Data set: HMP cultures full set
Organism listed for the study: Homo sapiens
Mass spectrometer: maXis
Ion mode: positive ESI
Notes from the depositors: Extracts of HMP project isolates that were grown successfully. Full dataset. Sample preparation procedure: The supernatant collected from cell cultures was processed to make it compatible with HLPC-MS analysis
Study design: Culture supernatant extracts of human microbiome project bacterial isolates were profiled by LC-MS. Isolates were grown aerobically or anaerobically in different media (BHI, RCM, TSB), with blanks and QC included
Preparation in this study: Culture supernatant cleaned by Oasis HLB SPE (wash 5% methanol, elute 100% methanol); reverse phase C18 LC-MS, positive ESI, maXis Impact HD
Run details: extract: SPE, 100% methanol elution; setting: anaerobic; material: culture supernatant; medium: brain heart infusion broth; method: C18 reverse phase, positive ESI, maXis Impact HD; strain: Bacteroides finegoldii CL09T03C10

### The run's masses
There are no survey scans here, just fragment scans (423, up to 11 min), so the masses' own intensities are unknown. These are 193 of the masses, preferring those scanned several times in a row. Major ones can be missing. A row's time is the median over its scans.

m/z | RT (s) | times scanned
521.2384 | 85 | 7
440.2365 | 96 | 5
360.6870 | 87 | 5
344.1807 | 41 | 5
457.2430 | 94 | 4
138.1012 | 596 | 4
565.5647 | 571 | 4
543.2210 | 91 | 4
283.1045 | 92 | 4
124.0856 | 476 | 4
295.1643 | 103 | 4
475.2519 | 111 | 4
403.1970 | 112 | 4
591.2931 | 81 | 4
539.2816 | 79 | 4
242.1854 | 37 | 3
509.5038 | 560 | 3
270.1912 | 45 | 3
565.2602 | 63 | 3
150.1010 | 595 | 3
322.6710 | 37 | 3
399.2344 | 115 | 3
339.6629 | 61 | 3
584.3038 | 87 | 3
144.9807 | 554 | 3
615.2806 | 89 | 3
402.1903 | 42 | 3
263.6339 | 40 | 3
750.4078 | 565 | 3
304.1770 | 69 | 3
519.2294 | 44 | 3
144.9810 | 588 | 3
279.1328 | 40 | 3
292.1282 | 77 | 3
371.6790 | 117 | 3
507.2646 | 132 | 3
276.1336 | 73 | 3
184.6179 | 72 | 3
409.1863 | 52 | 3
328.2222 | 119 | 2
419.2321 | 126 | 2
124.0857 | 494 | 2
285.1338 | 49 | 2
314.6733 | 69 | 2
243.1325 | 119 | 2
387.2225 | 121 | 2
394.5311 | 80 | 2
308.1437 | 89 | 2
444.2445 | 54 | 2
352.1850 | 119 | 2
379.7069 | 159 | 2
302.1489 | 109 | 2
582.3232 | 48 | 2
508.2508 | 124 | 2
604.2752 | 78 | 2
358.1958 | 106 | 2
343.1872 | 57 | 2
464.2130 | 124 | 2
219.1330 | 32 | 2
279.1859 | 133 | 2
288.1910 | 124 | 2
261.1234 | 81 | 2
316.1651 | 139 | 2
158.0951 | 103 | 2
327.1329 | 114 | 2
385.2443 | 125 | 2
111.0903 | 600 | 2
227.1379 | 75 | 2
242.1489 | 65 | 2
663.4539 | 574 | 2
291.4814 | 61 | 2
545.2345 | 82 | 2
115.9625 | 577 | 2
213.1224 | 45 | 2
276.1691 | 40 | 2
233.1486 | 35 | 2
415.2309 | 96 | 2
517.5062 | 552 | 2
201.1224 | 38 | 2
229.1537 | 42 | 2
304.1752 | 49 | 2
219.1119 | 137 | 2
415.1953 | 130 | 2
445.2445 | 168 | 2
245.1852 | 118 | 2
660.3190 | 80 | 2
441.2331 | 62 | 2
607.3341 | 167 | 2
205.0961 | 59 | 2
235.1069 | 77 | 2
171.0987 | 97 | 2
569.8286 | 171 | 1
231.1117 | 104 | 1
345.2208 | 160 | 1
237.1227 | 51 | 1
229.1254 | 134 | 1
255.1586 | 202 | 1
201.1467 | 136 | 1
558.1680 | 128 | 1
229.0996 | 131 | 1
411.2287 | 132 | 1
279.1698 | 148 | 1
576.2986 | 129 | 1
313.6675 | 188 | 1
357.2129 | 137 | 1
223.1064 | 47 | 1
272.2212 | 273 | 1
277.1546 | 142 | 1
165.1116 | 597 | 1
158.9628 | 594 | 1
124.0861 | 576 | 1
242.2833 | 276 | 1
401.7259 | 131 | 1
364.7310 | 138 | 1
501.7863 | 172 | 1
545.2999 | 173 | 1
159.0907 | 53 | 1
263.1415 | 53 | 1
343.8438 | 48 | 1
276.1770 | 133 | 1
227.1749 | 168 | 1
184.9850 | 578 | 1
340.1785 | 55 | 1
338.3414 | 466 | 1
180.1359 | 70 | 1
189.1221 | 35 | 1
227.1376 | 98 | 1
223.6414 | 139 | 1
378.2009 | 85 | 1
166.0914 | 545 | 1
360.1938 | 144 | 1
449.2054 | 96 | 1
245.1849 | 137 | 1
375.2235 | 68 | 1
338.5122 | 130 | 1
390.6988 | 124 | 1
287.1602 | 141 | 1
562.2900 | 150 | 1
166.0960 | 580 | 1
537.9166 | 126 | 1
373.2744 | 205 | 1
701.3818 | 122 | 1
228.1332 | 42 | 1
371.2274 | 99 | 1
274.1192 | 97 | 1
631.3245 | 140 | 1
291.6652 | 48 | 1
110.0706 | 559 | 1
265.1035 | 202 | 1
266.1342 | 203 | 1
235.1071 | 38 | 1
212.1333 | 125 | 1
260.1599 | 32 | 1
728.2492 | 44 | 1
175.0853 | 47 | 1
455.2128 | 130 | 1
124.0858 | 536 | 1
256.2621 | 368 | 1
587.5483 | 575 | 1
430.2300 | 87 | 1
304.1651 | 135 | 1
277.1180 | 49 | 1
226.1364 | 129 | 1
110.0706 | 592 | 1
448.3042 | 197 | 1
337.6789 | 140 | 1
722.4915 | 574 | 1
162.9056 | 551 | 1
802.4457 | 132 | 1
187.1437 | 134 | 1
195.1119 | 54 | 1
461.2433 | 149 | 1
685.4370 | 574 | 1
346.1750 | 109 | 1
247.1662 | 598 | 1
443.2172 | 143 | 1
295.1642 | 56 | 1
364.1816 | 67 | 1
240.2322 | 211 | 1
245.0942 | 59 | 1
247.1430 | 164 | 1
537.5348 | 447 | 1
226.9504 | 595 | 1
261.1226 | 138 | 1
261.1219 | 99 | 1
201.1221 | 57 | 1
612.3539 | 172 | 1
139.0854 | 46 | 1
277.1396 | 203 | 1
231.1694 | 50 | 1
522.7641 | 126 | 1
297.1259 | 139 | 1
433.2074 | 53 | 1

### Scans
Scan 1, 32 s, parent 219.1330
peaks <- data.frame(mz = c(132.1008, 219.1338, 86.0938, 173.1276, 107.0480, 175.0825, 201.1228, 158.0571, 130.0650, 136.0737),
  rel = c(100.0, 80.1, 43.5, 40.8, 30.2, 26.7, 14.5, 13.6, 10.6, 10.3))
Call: Assigned ions: 173.1276 C8H17N2O2+, 132.1008 C6H14NO2+. Tentatively Serylleucine, CC(C)CC(NC(=O)C(N)CO)C(=O)O or a related isomer (C9H18N2O4, [M+H]+). Estimated probability 0.57. Likely class: Carboxylic acids and derivatives.

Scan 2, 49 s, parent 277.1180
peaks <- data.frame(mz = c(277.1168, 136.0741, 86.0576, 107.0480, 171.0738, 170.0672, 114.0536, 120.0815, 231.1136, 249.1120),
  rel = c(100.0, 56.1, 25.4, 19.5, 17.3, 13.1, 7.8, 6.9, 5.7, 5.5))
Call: Fragments: 171.0738 C7H11N2O3+, 136.0741 C8H10NO+, 107.0480 C7H7O+. Tentatively cyclo(3-Hydroxy-Pro-Tyr), O=C1NC(Cc2ccc(O)cc2)C(=O)N2CC(O)CC12 or a related isomer (C14H16N2O4, [M+H]+). Estimated probability 0.65.

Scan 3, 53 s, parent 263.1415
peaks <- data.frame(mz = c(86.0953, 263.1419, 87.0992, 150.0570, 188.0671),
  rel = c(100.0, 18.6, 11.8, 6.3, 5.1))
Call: Tentatively H-Ile-Met-OH, CCC(C)C(N)C(=O)NC(CCSC)C(=O)O or a related isomer (C11H22N2O3S, [M+H]+). Estimated probability 0.62. Likely class: Carboxylic acids and derivatives. A better scan would help confirm this.
Possible structures for C11H22N2O3S [M+H]+ (probability):
- H-Ile-Met-OH, CCC(C)C(N)C(=O)NC(CCSC)C(=O)O, p=0.07
- Leu-met, CSCCC(NC(=O)C(N)CC(C)C)C(=O)O, p=0.06
- not listed, p=0.87

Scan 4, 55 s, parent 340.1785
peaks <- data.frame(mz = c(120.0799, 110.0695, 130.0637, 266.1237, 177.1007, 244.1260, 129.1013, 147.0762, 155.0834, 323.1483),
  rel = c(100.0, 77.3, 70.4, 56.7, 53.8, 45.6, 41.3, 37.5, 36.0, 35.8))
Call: Neutral losses: NH3 to 323.1483. Tentatively Alogliptin, Cn1c(=O)cc(N2CCCC(N)C2)n(Cc2ccccc2C#N)c1=O or a related isomer (C18H21N5O2, [M+H]+). A better scan would help confirm this. Estimated probability 0.59.
Possible structures for C18H21N5O2 [M+H]+ (probability):
- Alogliptin, Cn1c(=O)cc(N2CCCC(N)C2)n(Cc2ccccc2C#N)c1=O, p=0.33
- not listed, p=0.67

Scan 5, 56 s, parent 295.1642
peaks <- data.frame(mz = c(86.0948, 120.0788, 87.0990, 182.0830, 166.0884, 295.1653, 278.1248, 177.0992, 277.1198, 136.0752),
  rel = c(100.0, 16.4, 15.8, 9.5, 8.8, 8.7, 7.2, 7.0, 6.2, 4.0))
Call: Assigned product ions: 120.0788 C8H10N+, 86.0948 C5H12N+. Tentatively H-Leu-Tyr-OH, CC(C)CC(N)C(=O)NC(Cc1ccc(O)cc1)C(=O)O or a related isomer (C15H22N2O4, [M+H]+). Estimated probability 0.53. Likely class: Carboxylic acids and derivatives.

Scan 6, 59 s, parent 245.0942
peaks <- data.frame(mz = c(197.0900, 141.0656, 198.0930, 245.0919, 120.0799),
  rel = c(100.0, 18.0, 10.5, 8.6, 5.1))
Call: Neutral losses: CH4S to 197.0900. Assigned ions: 197.0900 C9H13N2O3+, 141.0656 C6H9N2O2+. Tentatively CSCCC1NC(=O)C2CC(O)CN2C1=O or a related isomer (C10H16N2O3S, [M+H]+). Estimated probability 0.59. Likely class: Carboxylic acids and derivatives.

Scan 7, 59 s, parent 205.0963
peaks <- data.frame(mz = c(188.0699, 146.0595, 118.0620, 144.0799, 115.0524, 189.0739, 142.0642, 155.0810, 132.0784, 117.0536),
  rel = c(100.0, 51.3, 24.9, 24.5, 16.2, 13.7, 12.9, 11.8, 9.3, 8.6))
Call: The precursor loses H3N (ammonia) to 188.0699. Level 3: C11H12N2O2 | [M+H]+ | Tryptophan or isomer | NC(Cc1c[nH]c2ccccc12)C(=O)O. Belongs to Organoheterocyclic compounds > Indoles and derivatives.

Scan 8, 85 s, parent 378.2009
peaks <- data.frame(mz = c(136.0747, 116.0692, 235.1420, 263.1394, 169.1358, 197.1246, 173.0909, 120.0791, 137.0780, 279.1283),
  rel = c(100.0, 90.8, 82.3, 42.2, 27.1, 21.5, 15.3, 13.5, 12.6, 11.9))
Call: Assigned ions: 235.1420 C13H19N2O2+, 173.0909 C7H13N2O3+, 136.0747 C8H10NO+, 116.0692 C5H10NO2+. Tentatively Tyr-Val-Pro, CC(C)C(NC(=O)C(N)Cc1ccc(O)cc1)C(=O)N1CCCC1C(=O)O or a related isomer (C19H27N3O5, [M+H]+). Estimated probability 0.64. Likely class: Carboxylic acids and derivatives.

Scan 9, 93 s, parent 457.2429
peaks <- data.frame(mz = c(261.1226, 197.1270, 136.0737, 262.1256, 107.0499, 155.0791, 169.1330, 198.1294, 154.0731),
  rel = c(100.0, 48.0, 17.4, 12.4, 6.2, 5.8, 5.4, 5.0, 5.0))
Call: Tentatively Mabetailiamide, CC(C)C1NC(=O)C2CCCN2C(=O)C(Cc2ccc(O)cc2)NC(=O)C2CCCN2C1=O or a related isomer (C24H32N4O5, [M+H]+). Estimated probability 0.59.

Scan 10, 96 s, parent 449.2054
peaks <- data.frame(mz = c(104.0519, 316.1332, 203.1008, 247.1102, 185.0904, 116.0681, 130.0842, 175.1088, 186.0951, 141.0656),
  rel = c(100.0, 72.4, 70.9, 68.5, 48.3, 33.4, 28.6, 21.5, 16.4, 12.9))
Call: Assigned ions: 203.1008 C8H15N2O4+, 104.0519 C4H10NS+. [M+H]+ of C18H32N4O7S; probably CSCCC(NC(=O)C(NC(=O)C(N)C(C)O)C(C)O)C(=O)N1CCCC1C(=O)O or a near isomer. Estimated probability 0.77.

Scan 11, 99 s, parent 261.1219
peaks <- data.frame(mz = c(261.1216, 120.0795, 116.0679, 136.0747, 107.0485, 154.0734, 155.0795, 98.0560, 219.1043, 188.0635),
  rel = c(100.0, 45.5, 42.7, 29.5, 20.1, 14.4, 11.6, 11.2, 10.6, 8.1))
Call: Tentatively cyclo(tyrosyl-prolyl), O=C1NC(Cc2ccc(O)cc2)C(=O)N2CCCC12 or a related isomer (C14H16N2O3, [M+H]+). A better scan would help confirm this. Estimated probability 0.53.

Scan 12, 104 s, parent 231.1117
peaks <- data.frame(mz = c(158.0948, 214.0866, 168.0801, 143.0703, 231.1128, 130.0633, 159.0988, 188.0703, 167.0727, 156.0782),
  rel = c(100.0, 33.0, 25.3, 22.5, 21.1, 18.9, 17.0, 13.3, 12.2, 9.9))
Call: [M+H]+ of C13H14N2O2, probably Tetrahydroharman-3-carboxylic acid, CC1NC(C(=O)O)Cc2c1[nH]c1ccccc21. Estimated probability 0.72. Likely class: Harmala alkaloids.
Possible structures for C13H14N2O2 [M+H]+ (probability):
- Tetrahydroharman-3-carboxylic acid, CC1NC(C(=O)O)Cc2c1[nH]c1ccccc21, p=0.72
- CC1c2c([nH]c3ccccc23)CNC1C(=O)O, p=0.04
- not listed, p=0.24

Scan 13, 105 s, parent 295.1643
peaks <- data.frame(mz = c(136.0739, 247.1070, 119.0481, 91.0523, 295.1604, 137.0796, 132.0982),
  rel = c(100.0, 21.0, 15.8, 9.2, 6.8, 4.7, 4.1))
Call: Diagnostic: 136.0739 tyrosine immonium, 91.0523 benzyl/tropylium. C15H22N2O4, [M+H]+: H-Tyr-Leu-OH or an isomer (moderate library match). C(c1ccc(O)cc1)C(N)C(=O)NC(CC(C)C)C(=O)O The isomer H-Tyr-Ile-OH (CCC(C)C(NC(=O)C(N)Cc1ccc(O)cc1)C(=O)O) fits about as well.

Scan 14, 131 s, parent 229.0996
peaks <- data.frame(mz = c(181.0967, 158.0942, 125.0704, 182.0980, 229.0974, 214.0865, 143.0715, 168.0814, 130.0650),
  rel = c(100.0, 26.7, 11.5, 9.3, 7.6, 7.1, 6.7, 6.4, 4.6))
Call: Fragment formulas: 181.0967 C9H13N2O2+, 130.0650 C9H8N+, 125.0704 C6H9N2O+. Tentatively cyclo(methionylpropyl), CSCCC1NC(=O)C2CCCN2C1=O or a related isomer (C10H16N2O2S, [M+H]+). Estimated probability 0.63. Likely class: Carboxylic acids and derivatives.

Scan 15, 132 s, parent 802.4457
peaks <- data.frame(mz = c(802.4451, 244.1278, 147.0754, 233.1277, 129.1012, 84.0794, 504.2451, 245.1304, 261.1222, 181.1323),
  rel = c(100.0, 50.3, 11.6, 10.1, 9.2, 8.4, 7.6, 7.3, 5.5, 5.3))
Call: Assigned product ions: 233.1277 C13H17N2O2+, 147.0754 C5H11N2O3+, 129.1012 C6H13N2O+. Tentatively CC(NC(=O)C(N)CCCCN)C(=O)NC(C(=O)N1CCCC1C(=O)NC(Cc1ccc(O)cc1)C(=O)N1CCCC1C(=O)NC(CCC(N)=O)C(=O)O)C(C)C or a related isomer (C38H59N9O10, [M+H]+). Estimated probability 0.55.

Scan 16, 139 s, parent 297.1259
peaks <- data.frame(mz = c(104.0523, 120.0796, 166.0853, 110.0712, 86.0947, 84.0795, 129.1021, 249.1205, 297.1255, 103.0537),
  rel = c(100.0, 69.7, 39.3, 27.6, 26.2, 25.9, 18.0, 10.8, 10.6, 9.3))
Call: Neutral losses: CH4S to 249.1205. Peaks explained: 166.0853 C9H12NO2+, 129.1021 C6H13N2O+, 120.0796 C8H10N+, 104.0523 C4H10NS+, 86.0947 C5H12N+, 84.0795 C5H10N+. Tentatively H-Met-Phe-OH, CSCCC(N)C(=O)NC(Cc1ccccc1)C(=O)O or a related isomer (C14H20N2O3S, [M+H]+). Estimated probability 0.65.

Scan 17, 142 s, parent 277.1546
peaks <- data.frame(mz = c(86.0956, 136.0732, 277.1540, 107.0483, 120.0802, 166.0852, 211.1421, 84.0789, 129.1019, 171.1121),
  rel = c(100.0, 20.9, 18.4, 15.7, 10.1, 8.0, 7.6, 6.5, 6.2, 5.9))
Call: Fragment formulas: 120.0802 C8H10N+, 107.0483 C7H7O+, 86.0956 C5H12N+. Tentatively Cyclo(Tyr-Leu), CC(C)CC1NC(=O)C(Cc2ccc(O)cc2)NC1=O or a related isomer (C15H20N2O3, [M+H]+). Estimated probability 0.66.
Possible structures for C15H20N2O3 [M+H]+ (probability):
- Cyclo(Tyr-Leu), CC(C)CC1NC(=O)C(Cc2ccc(O)cc2)NC1=O, p=0.43
- CCC(C)C1NC(=O)C(Cc2ccc(O)cc2)NC1=O, p=0.11
- not listed, p=0.46

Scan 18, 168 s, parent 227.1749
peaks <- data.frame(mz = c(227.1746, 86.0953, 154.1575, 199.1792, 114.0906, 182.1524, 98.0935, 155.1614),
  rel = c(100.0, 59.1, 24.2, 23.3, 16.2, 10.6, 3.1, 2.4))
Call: Neutral losses: CO to 199.1792, CH3NO to 182.1524. Assigned product ions: 199.1792 C11H23N2O+, 154.1575 C10H20N+, 86.0953 C5H12N+. Tentatively Cyclo(L-leucyl-leucyl), CC(C)CC1NC(=O)C(CC(C)C)NC1=O or a related isomer (C12H22N2O2, [M+H]+). Estimated probability 0.51.

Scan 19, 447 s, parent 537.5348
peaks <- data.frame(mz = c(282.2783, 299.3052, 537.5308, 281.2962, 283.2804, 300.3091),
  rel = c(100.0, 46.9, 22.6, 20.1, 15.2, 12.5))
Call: Tentatively N-[2-(hexadecanoylamino)ethyl]hexadecanamide, CCCCCCCCCCCCCCCC(=O)NCCNC(=O)CCCCCCCCCCCCCCC or a related isomer (C34H68N2O2, [M+H]+). A better scan would help confirm this. Estimated probability 0.63.

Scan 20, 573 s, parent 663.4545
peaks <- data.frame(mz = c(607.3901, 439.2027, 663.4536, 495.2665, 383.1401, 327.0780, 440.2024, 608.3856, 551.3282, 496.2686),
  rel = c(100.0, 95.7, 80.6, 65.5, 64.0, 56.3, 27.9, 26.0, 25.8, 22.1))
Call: Neutral losses: C4H8 to 607.3901. [M+H]+ of C42H63O4P, probably Tris(2,4-di-tert-butylphenyl)phosphate, CC(C)(C)c1ccc(OP(=O)(Oc2ccc(C(C)(C)C)cc2C(C)(C)C)Oc2ccc(C(C)(C)C)cc2C(C)(C)C)c(C(C)(C)C)c1. Estimated probability 0.80.
Possible structures for C42H63O4P [M+H]+ (probability):
- Tris(2,4-di-tert-butylphenyl)phosphate, CC(C)(C)c1ccc(OP(=O)(Oc2ccc(C(C)(C)C)cc2C(C)(C)C)Oc2ccc(C(C)(C)C)cc2C(C)(C)C)c(C(C)(C)C)c1, p=0.80
- not listed, p=0.20

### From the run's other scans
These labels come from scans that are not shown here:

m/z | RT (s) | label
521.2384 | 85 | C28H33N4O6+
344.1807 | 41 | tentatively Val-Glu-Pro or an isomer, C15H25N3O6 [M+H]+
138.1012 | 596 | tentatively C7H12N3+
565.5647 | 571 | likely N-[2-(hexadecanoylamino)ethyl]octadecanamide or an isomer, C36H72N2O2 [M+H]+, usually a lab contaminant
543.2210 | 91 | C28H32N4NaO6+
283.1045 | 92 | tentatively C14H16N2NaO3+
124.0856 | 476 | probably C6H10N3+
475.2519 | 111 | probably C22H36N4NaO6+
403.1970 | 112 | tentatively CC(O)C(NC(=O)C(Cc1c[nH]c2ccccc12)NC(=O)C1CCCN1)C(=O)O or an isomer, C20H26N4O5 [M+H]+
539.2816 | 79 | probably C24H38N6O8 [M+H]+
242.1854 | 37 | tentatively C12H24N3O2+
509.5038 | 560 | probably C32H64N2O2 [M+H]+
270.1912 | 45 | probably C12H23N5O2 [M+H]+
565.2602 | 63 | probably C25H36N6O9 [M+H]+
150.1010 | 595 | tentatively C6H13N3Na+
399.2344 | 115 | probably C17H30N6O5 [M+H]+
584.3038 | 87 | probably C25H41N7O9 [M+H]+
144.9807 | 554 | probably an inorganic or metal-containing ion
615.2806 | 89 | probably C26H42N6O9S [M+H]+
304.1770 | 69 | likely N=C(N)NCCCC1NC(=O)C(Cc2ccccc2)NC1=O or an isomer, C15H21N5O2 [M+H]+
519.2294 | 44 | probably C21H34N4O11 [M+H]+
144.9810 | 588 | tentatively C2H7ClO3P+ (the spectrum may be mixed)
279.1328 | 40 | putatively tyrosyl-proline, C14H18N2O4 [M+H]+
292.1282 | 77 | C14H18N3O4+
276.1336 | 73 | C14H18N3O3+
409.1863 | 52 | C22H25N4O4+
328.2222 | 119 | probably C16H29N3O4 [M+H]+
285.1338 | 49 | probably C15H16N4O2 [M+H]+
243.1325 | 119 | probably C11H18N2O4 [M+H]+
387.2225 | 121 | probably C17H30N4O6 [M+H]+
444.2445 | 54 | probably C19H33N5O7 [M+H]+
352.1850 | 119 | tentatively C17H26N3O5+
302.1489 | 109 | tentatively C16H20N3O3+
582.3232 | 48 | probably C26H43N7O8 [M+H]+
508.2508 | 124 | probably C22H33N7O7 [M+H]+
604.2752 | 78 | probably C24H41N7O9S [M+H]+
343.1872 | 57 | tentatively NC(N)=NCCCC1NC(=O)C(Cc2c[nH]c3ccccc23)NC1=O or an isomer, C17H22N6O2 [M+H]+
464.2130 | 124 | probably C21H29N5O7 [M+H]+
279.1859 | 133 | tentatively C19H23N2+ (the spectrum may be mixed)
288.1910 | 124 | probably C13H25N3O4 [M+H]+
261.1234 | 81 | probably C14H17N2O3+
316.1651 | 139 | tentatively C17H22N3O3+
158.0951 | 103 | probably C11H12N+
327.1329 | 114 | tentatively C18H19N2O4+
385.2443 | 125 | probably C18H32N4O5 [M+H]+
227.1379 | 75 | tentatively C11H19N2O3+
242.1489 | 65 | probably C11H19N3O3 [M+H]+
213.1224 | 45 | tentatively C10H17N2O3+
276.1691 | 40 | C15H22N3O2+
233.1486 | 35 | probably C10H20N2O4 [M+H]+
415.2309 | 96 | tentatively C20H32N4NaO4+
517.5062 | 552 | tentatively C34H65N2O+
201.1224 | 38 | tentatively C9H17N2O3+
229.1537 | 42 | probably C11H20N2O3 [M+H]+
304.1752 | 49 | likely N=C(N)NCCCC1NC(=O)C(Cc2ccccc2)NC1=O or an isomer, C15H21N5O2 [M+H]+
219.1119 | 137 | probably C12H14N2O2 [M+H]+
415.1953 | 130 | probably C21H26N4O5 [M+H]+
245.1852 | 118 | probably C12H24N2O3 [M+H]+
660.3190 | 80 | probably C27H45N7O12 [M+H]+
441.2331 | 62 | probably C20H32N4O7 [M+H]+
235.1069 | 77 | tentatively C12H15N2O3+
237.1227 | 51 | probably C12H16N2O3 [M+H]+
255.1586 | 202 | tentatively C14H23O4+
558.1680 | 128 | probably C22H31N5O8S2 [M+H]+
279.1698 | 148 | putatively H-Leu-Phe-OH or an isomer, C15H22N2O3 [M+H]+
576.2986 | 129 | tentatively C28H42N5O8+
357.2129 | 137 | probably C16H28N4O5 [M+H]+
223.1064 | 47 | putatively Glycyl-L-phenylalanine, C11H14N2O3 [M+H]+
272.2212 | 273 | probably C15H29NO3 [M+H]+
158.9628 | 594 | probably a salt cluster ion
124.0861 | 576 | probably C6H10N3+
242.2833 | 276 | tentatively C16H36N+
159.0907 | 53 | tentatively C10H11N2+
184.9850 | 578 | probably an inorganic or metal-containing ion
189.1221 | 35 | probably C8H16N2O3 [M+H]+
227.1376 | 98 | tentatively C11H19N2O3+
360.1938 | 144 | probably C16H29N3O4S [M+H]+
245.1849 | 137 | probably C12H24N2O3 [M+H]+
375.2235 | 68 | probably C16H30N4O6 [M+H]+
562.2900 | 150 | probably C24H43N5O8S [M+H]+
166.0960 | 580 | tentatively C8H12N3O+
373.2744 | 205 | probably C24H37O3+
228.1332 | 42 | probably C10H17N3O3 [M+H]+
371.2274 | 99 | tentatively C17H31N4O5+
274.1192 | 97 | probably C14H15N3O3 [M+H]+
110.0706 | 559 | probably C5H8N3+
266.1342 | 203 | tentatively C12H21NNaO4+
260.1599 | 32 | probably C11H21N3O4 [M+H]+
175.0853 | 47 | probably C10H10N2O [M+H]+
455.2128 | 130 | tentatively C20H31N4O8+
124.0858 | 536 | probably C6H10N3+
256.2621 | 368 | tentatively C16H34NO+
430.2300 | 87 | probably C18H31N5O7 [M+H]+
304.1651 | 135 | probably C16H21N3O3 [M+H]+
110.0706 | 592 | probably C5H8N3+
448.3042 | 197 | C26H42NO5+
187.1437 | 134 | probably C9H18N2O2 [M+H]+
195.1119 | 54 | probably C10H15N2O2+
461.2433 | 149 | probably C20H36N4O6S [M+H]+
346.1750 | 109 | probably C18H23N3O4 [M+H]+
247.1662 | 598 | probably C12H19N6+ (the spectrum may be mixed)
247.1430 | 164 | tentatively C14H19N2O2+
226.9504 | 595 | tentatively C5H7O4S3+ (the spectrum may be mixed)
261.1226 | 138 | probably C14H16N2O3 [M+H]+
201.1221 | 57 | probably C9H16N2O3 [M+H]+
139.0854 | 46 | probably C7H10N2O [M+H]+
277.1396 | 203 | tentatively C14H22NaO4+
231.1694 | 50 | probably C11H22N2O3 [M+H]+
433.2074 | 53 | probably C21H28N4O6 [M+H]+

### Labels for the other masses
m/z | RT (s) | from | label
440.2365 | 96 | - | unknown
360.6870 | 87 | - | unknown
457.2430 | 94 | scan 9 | tentatively Mabetailiamide or an isomer, C24H32N4O5 [M+H]+
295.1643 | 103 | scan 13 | tentatively H-Tyr-Leu-OH or an isomer, C15H22N2O4 [M+H]+
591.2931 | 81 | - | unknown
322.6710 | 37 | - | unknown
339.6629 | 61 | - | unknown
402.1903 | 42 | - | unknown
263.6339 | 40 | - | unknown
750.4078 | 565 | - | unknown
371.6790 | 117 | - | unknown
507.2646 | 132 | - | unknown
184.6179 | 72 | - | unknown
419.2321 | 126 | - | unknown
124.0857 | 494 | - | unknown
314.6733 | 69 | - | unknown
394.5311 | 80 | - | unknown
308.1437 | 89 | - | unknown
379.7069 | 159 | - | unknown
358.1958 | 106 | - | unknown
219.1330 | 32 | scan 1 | tentatively Serylleucine or an isomer, C9H18N2O4 [M+H]+
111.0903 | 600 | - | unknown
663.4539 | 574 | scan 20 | likely Tris(2,4-di-tert-butylphenyl)phosphate, C42H63O4P [M+H]+, usually a lab contaminant
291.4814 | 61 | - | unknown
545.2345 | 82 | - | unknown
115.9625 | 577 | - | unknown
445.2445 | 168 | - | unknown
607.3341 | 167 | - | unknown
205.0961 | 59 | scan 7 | tentatively Tryptophan or an isomer, C11H12N2O2 [M+H]+
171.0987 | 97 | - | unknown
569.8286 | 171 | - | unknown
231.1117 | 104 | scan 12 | likely Tetrahydroharman-3-carboxylic acid, C13H14N2O2 [M+H]+
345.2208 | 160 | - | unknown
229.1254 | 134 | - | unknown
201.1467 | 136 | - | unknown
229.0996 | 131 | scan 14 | tentatively cyclo(methionylpropyl) or an isomer, C10H16N2O2S [M+H]+
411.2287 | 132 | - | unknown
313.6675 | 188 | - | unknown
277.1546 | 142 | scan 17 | tentatively Cyclo(Tyr-Leu) or an isomer, C15H20N2O3 [M+H]+
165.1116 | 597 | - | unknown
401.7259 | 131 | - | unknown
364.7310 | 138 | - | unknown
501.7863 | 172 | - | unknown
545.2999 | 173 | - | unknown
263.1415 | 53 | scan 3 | tentatively H-Ile-Met-OH or an isomer, C11H22N2O3S [M+H]+
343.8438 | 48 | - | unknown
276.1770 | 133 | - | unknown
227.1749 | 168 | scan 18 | tentatively Cyclo(L-leucyl-leucyl) or an isomer, C12H22N2O2 [M+H]+
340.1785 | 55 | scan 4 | tentatively Alogliptin or an isomer, C18H21N5O2 [M+H]+
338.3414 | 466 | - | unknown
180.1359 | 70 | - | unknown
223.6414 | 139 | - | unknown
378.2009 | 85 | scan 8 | tentatively Tyr-Val-Pro or an isomer, C19H27N3O5 [M+H]+
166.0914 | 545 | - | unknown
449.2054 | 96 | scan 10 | likely CSCCC(NC(=O)C(NC(=O)C(N)C(C)O)C(C)O)C(=O)N1CCCC1C(=O)O or an isomer, C18H32N4O7S [M+H]+
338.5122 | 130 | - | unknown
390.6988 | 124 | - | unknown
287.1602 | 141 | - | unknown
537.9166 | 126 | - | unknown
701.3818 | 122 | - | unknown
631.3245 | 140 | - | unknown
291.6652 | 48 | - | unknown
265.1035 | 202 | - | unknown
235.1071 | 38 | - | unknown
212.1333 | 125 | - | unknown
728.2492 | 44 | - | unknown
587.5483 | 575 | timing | probably [M+Na]+ of the molecule that gives 565.5647 (likely N-[2-(hexadecanoylamino)ethyl]octadecanamide or an isomer), usually a lab contaminant
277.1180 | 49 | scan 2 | tentatively cyclo(3-Hydroxy-Pro-Tyr) or an isomer, C14H16N2O4 [M+H]+
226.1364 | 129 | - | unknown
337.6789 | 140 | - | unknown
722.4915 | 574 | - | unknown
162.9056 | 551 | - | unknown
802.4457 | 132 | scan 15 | tentatively CC(NC(=O)C(N)CCCCN)C(=O)NC(C(=O)N1CCCC1C(=O)NC(Cc1ccc(O)cc1)C(=O)N1CCCC1C(=O)NC(CCC(N)=O)C(=O)O)C(C)C or an isomer, C38H59N9O10 [M+H]+
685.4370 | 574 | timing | probably [M+Na]+ of the molecule that gives 663.4539 (likely Tris(2,4-di-tert-butylphenyl)phosphate), usually a lab contaminant
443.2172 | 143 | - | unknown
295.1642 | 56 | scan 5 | tentatively H-Leu-Tyr-OH or an isomer, C15H22N2O4 [M+H]+
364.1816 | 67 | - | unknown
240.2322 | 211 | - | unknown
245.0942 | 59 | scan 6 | tentatively CSCCC1NC(=O)C2CC(O)CN2C1=O or an isomer, C10H16N2O3S [M+H]+
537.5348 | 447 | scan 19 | tentatively N-[2-(hexadecanoylamino)ethyl]hexadecanamide or an isomer, C34H68N2O2 [M+H]+, usually a lab contaminant
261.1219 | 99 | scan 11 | tentatively cyclo(tyrosyl-prolyl) or an isomer, C14H16N2O3 [M+H]+
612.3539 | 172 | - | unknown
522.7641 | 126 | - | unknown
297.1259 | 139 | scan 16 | tentatively H-Met-Phe-OH or an isomer, C14H20N2O3S [M+H]+

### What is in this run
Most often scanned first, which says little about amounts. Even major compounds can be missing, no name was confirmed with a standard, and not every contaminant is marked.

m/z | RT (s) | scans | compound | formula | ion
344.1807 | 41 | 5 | tentatively Val-Glu-Pro or an isomer | C15H25N3O6 | [M+H]+
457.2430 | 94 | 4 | tentatively Mabetailiamide or an isomer | C24H32N4O5 | [M+H]+
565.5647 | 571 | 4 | likely N-[2-(hexadecanoylamino)ethyl]octadecanamide or an isomer, usually a lab contaminant | C36H72N2O2 | [M+H]+
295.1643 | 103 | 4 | tentatively H-Tyr-Leu-OH or an isomer | C15H22N2O4 | [M+H]+
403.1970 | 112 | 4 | tentatively CC(O)C(NC(=O)C(Cc1c[nH]c2ccccc12)NC(=O)C1CCCN1)C(=O)O or an isomer | C20H26N4O5 | [M+H]+
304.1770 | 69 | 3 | likely N=C(N)NCCCC1NC(=O)C(Cc2ccccc2)NC1=O or an isomer | C15H21N5O2 | [M+H]+
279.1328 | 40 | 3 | putatively tyrosyl-proline | C14H18N2O4 | [M+H]+
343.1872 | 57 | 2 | tentatively NC(N)=NCCCC1NC(=O)C(Cc2c[nH]c3ccccc23)NC1=O or an isomer | C17H22N6O2 | [M+H]+
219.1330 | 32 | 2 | tentatively Serylleucine or an isomer | C9H18N2O4 | [M+H]+
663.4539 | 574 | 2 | likely Tris(2,4-di-tert-butylphenyl)phosphate, usually a lab contaminant | C42H63O4P | [M+H]+
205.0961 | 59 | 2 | tentatively Tryptophan or an isomer | C11H12N2O2 | [M+H]+
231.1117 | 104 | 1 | likely Tetrahydroharman-3-carboxylic acid | C13H14N2O2 | [M+H]+
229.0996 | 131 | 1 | tentatively cyclo(methionylpropyl) or an isomer | C10H16N2O2S | [M+H]+
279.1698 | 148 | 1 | putatively H-Leu-Phe-OH or an isomer | C15H22N2O3 | [M+H]+
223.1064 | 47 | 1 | putatively Glycyl-L-phenylalanine | C11H14N2O3 | [M+H]+
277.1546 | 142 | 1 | tentatively Cyclo(Tyr-Leu) or an isomer | C15H20N2O3 | [M+H]+
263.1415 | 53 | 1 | tentatively H-Ile-Met-OH or an isomer | C11H22N2O3S | [M+H]+
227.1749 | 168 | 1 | tentatively Cyclo(L-leucyl-leucyl) or an isomer | C12H22N2O2 | [M+H]+
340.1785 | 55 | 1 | tentatively Alogliptin or an isomer | C18H21N5O2 | [M+H]+
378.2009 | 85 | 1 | tentatively Tyr-Val-Pro or an isomer | C19H27N3O5 | [M+H]+
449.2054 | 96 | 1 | likely CSCCC(NC(=O)C(NC(=O)C(N)C(C)O)C(C)O)C(=O)N1CCCC1C(=O)O or an isomer | C18H32N4O7S | [M+H]+
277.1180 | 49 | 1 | tentatively cyclo(3-Hydroxy-Pro-Tyr) or an isomer | C14H16N2O4 | [M+H]+
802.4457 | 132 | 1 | tentatively CC(NC(=O)C(N)CCCCN)C(=O)NC(C(=O)N1CCCC1C(=O)NC(Cc1ccc(O)cc1)C(=O)N1CCCC1C(=O)NC(CCC(N)=O)C(=O)O)C(C)C or an isomer | C38H59N9O10 | [M+H]+
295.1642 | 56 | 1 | tentatively H-Leu-Tyr-OH or an isomer | C15H22N2O4 | [M+H]+
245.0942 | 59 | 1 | tentatively CSCCC1NC(=O)C2CC(O)CN2C1=O or an isomer | C10H16N2O3S | [M+H]+
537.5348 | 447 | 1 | tentatively N-[2-(hexadecanoylamino)ethyl]hexadecanamide or an isomer, usually a lab contaminant | C34H68N2O2 | [M+H]+
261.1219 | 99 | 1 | tentatively cyclo(tyrosyl-prolyl) or an isomer | C14H16N2O3 | [M+H]+
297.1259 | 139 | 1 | tentatively H-Met-Phe-OH or an isomer | C14H20N2O3S | [M+H]+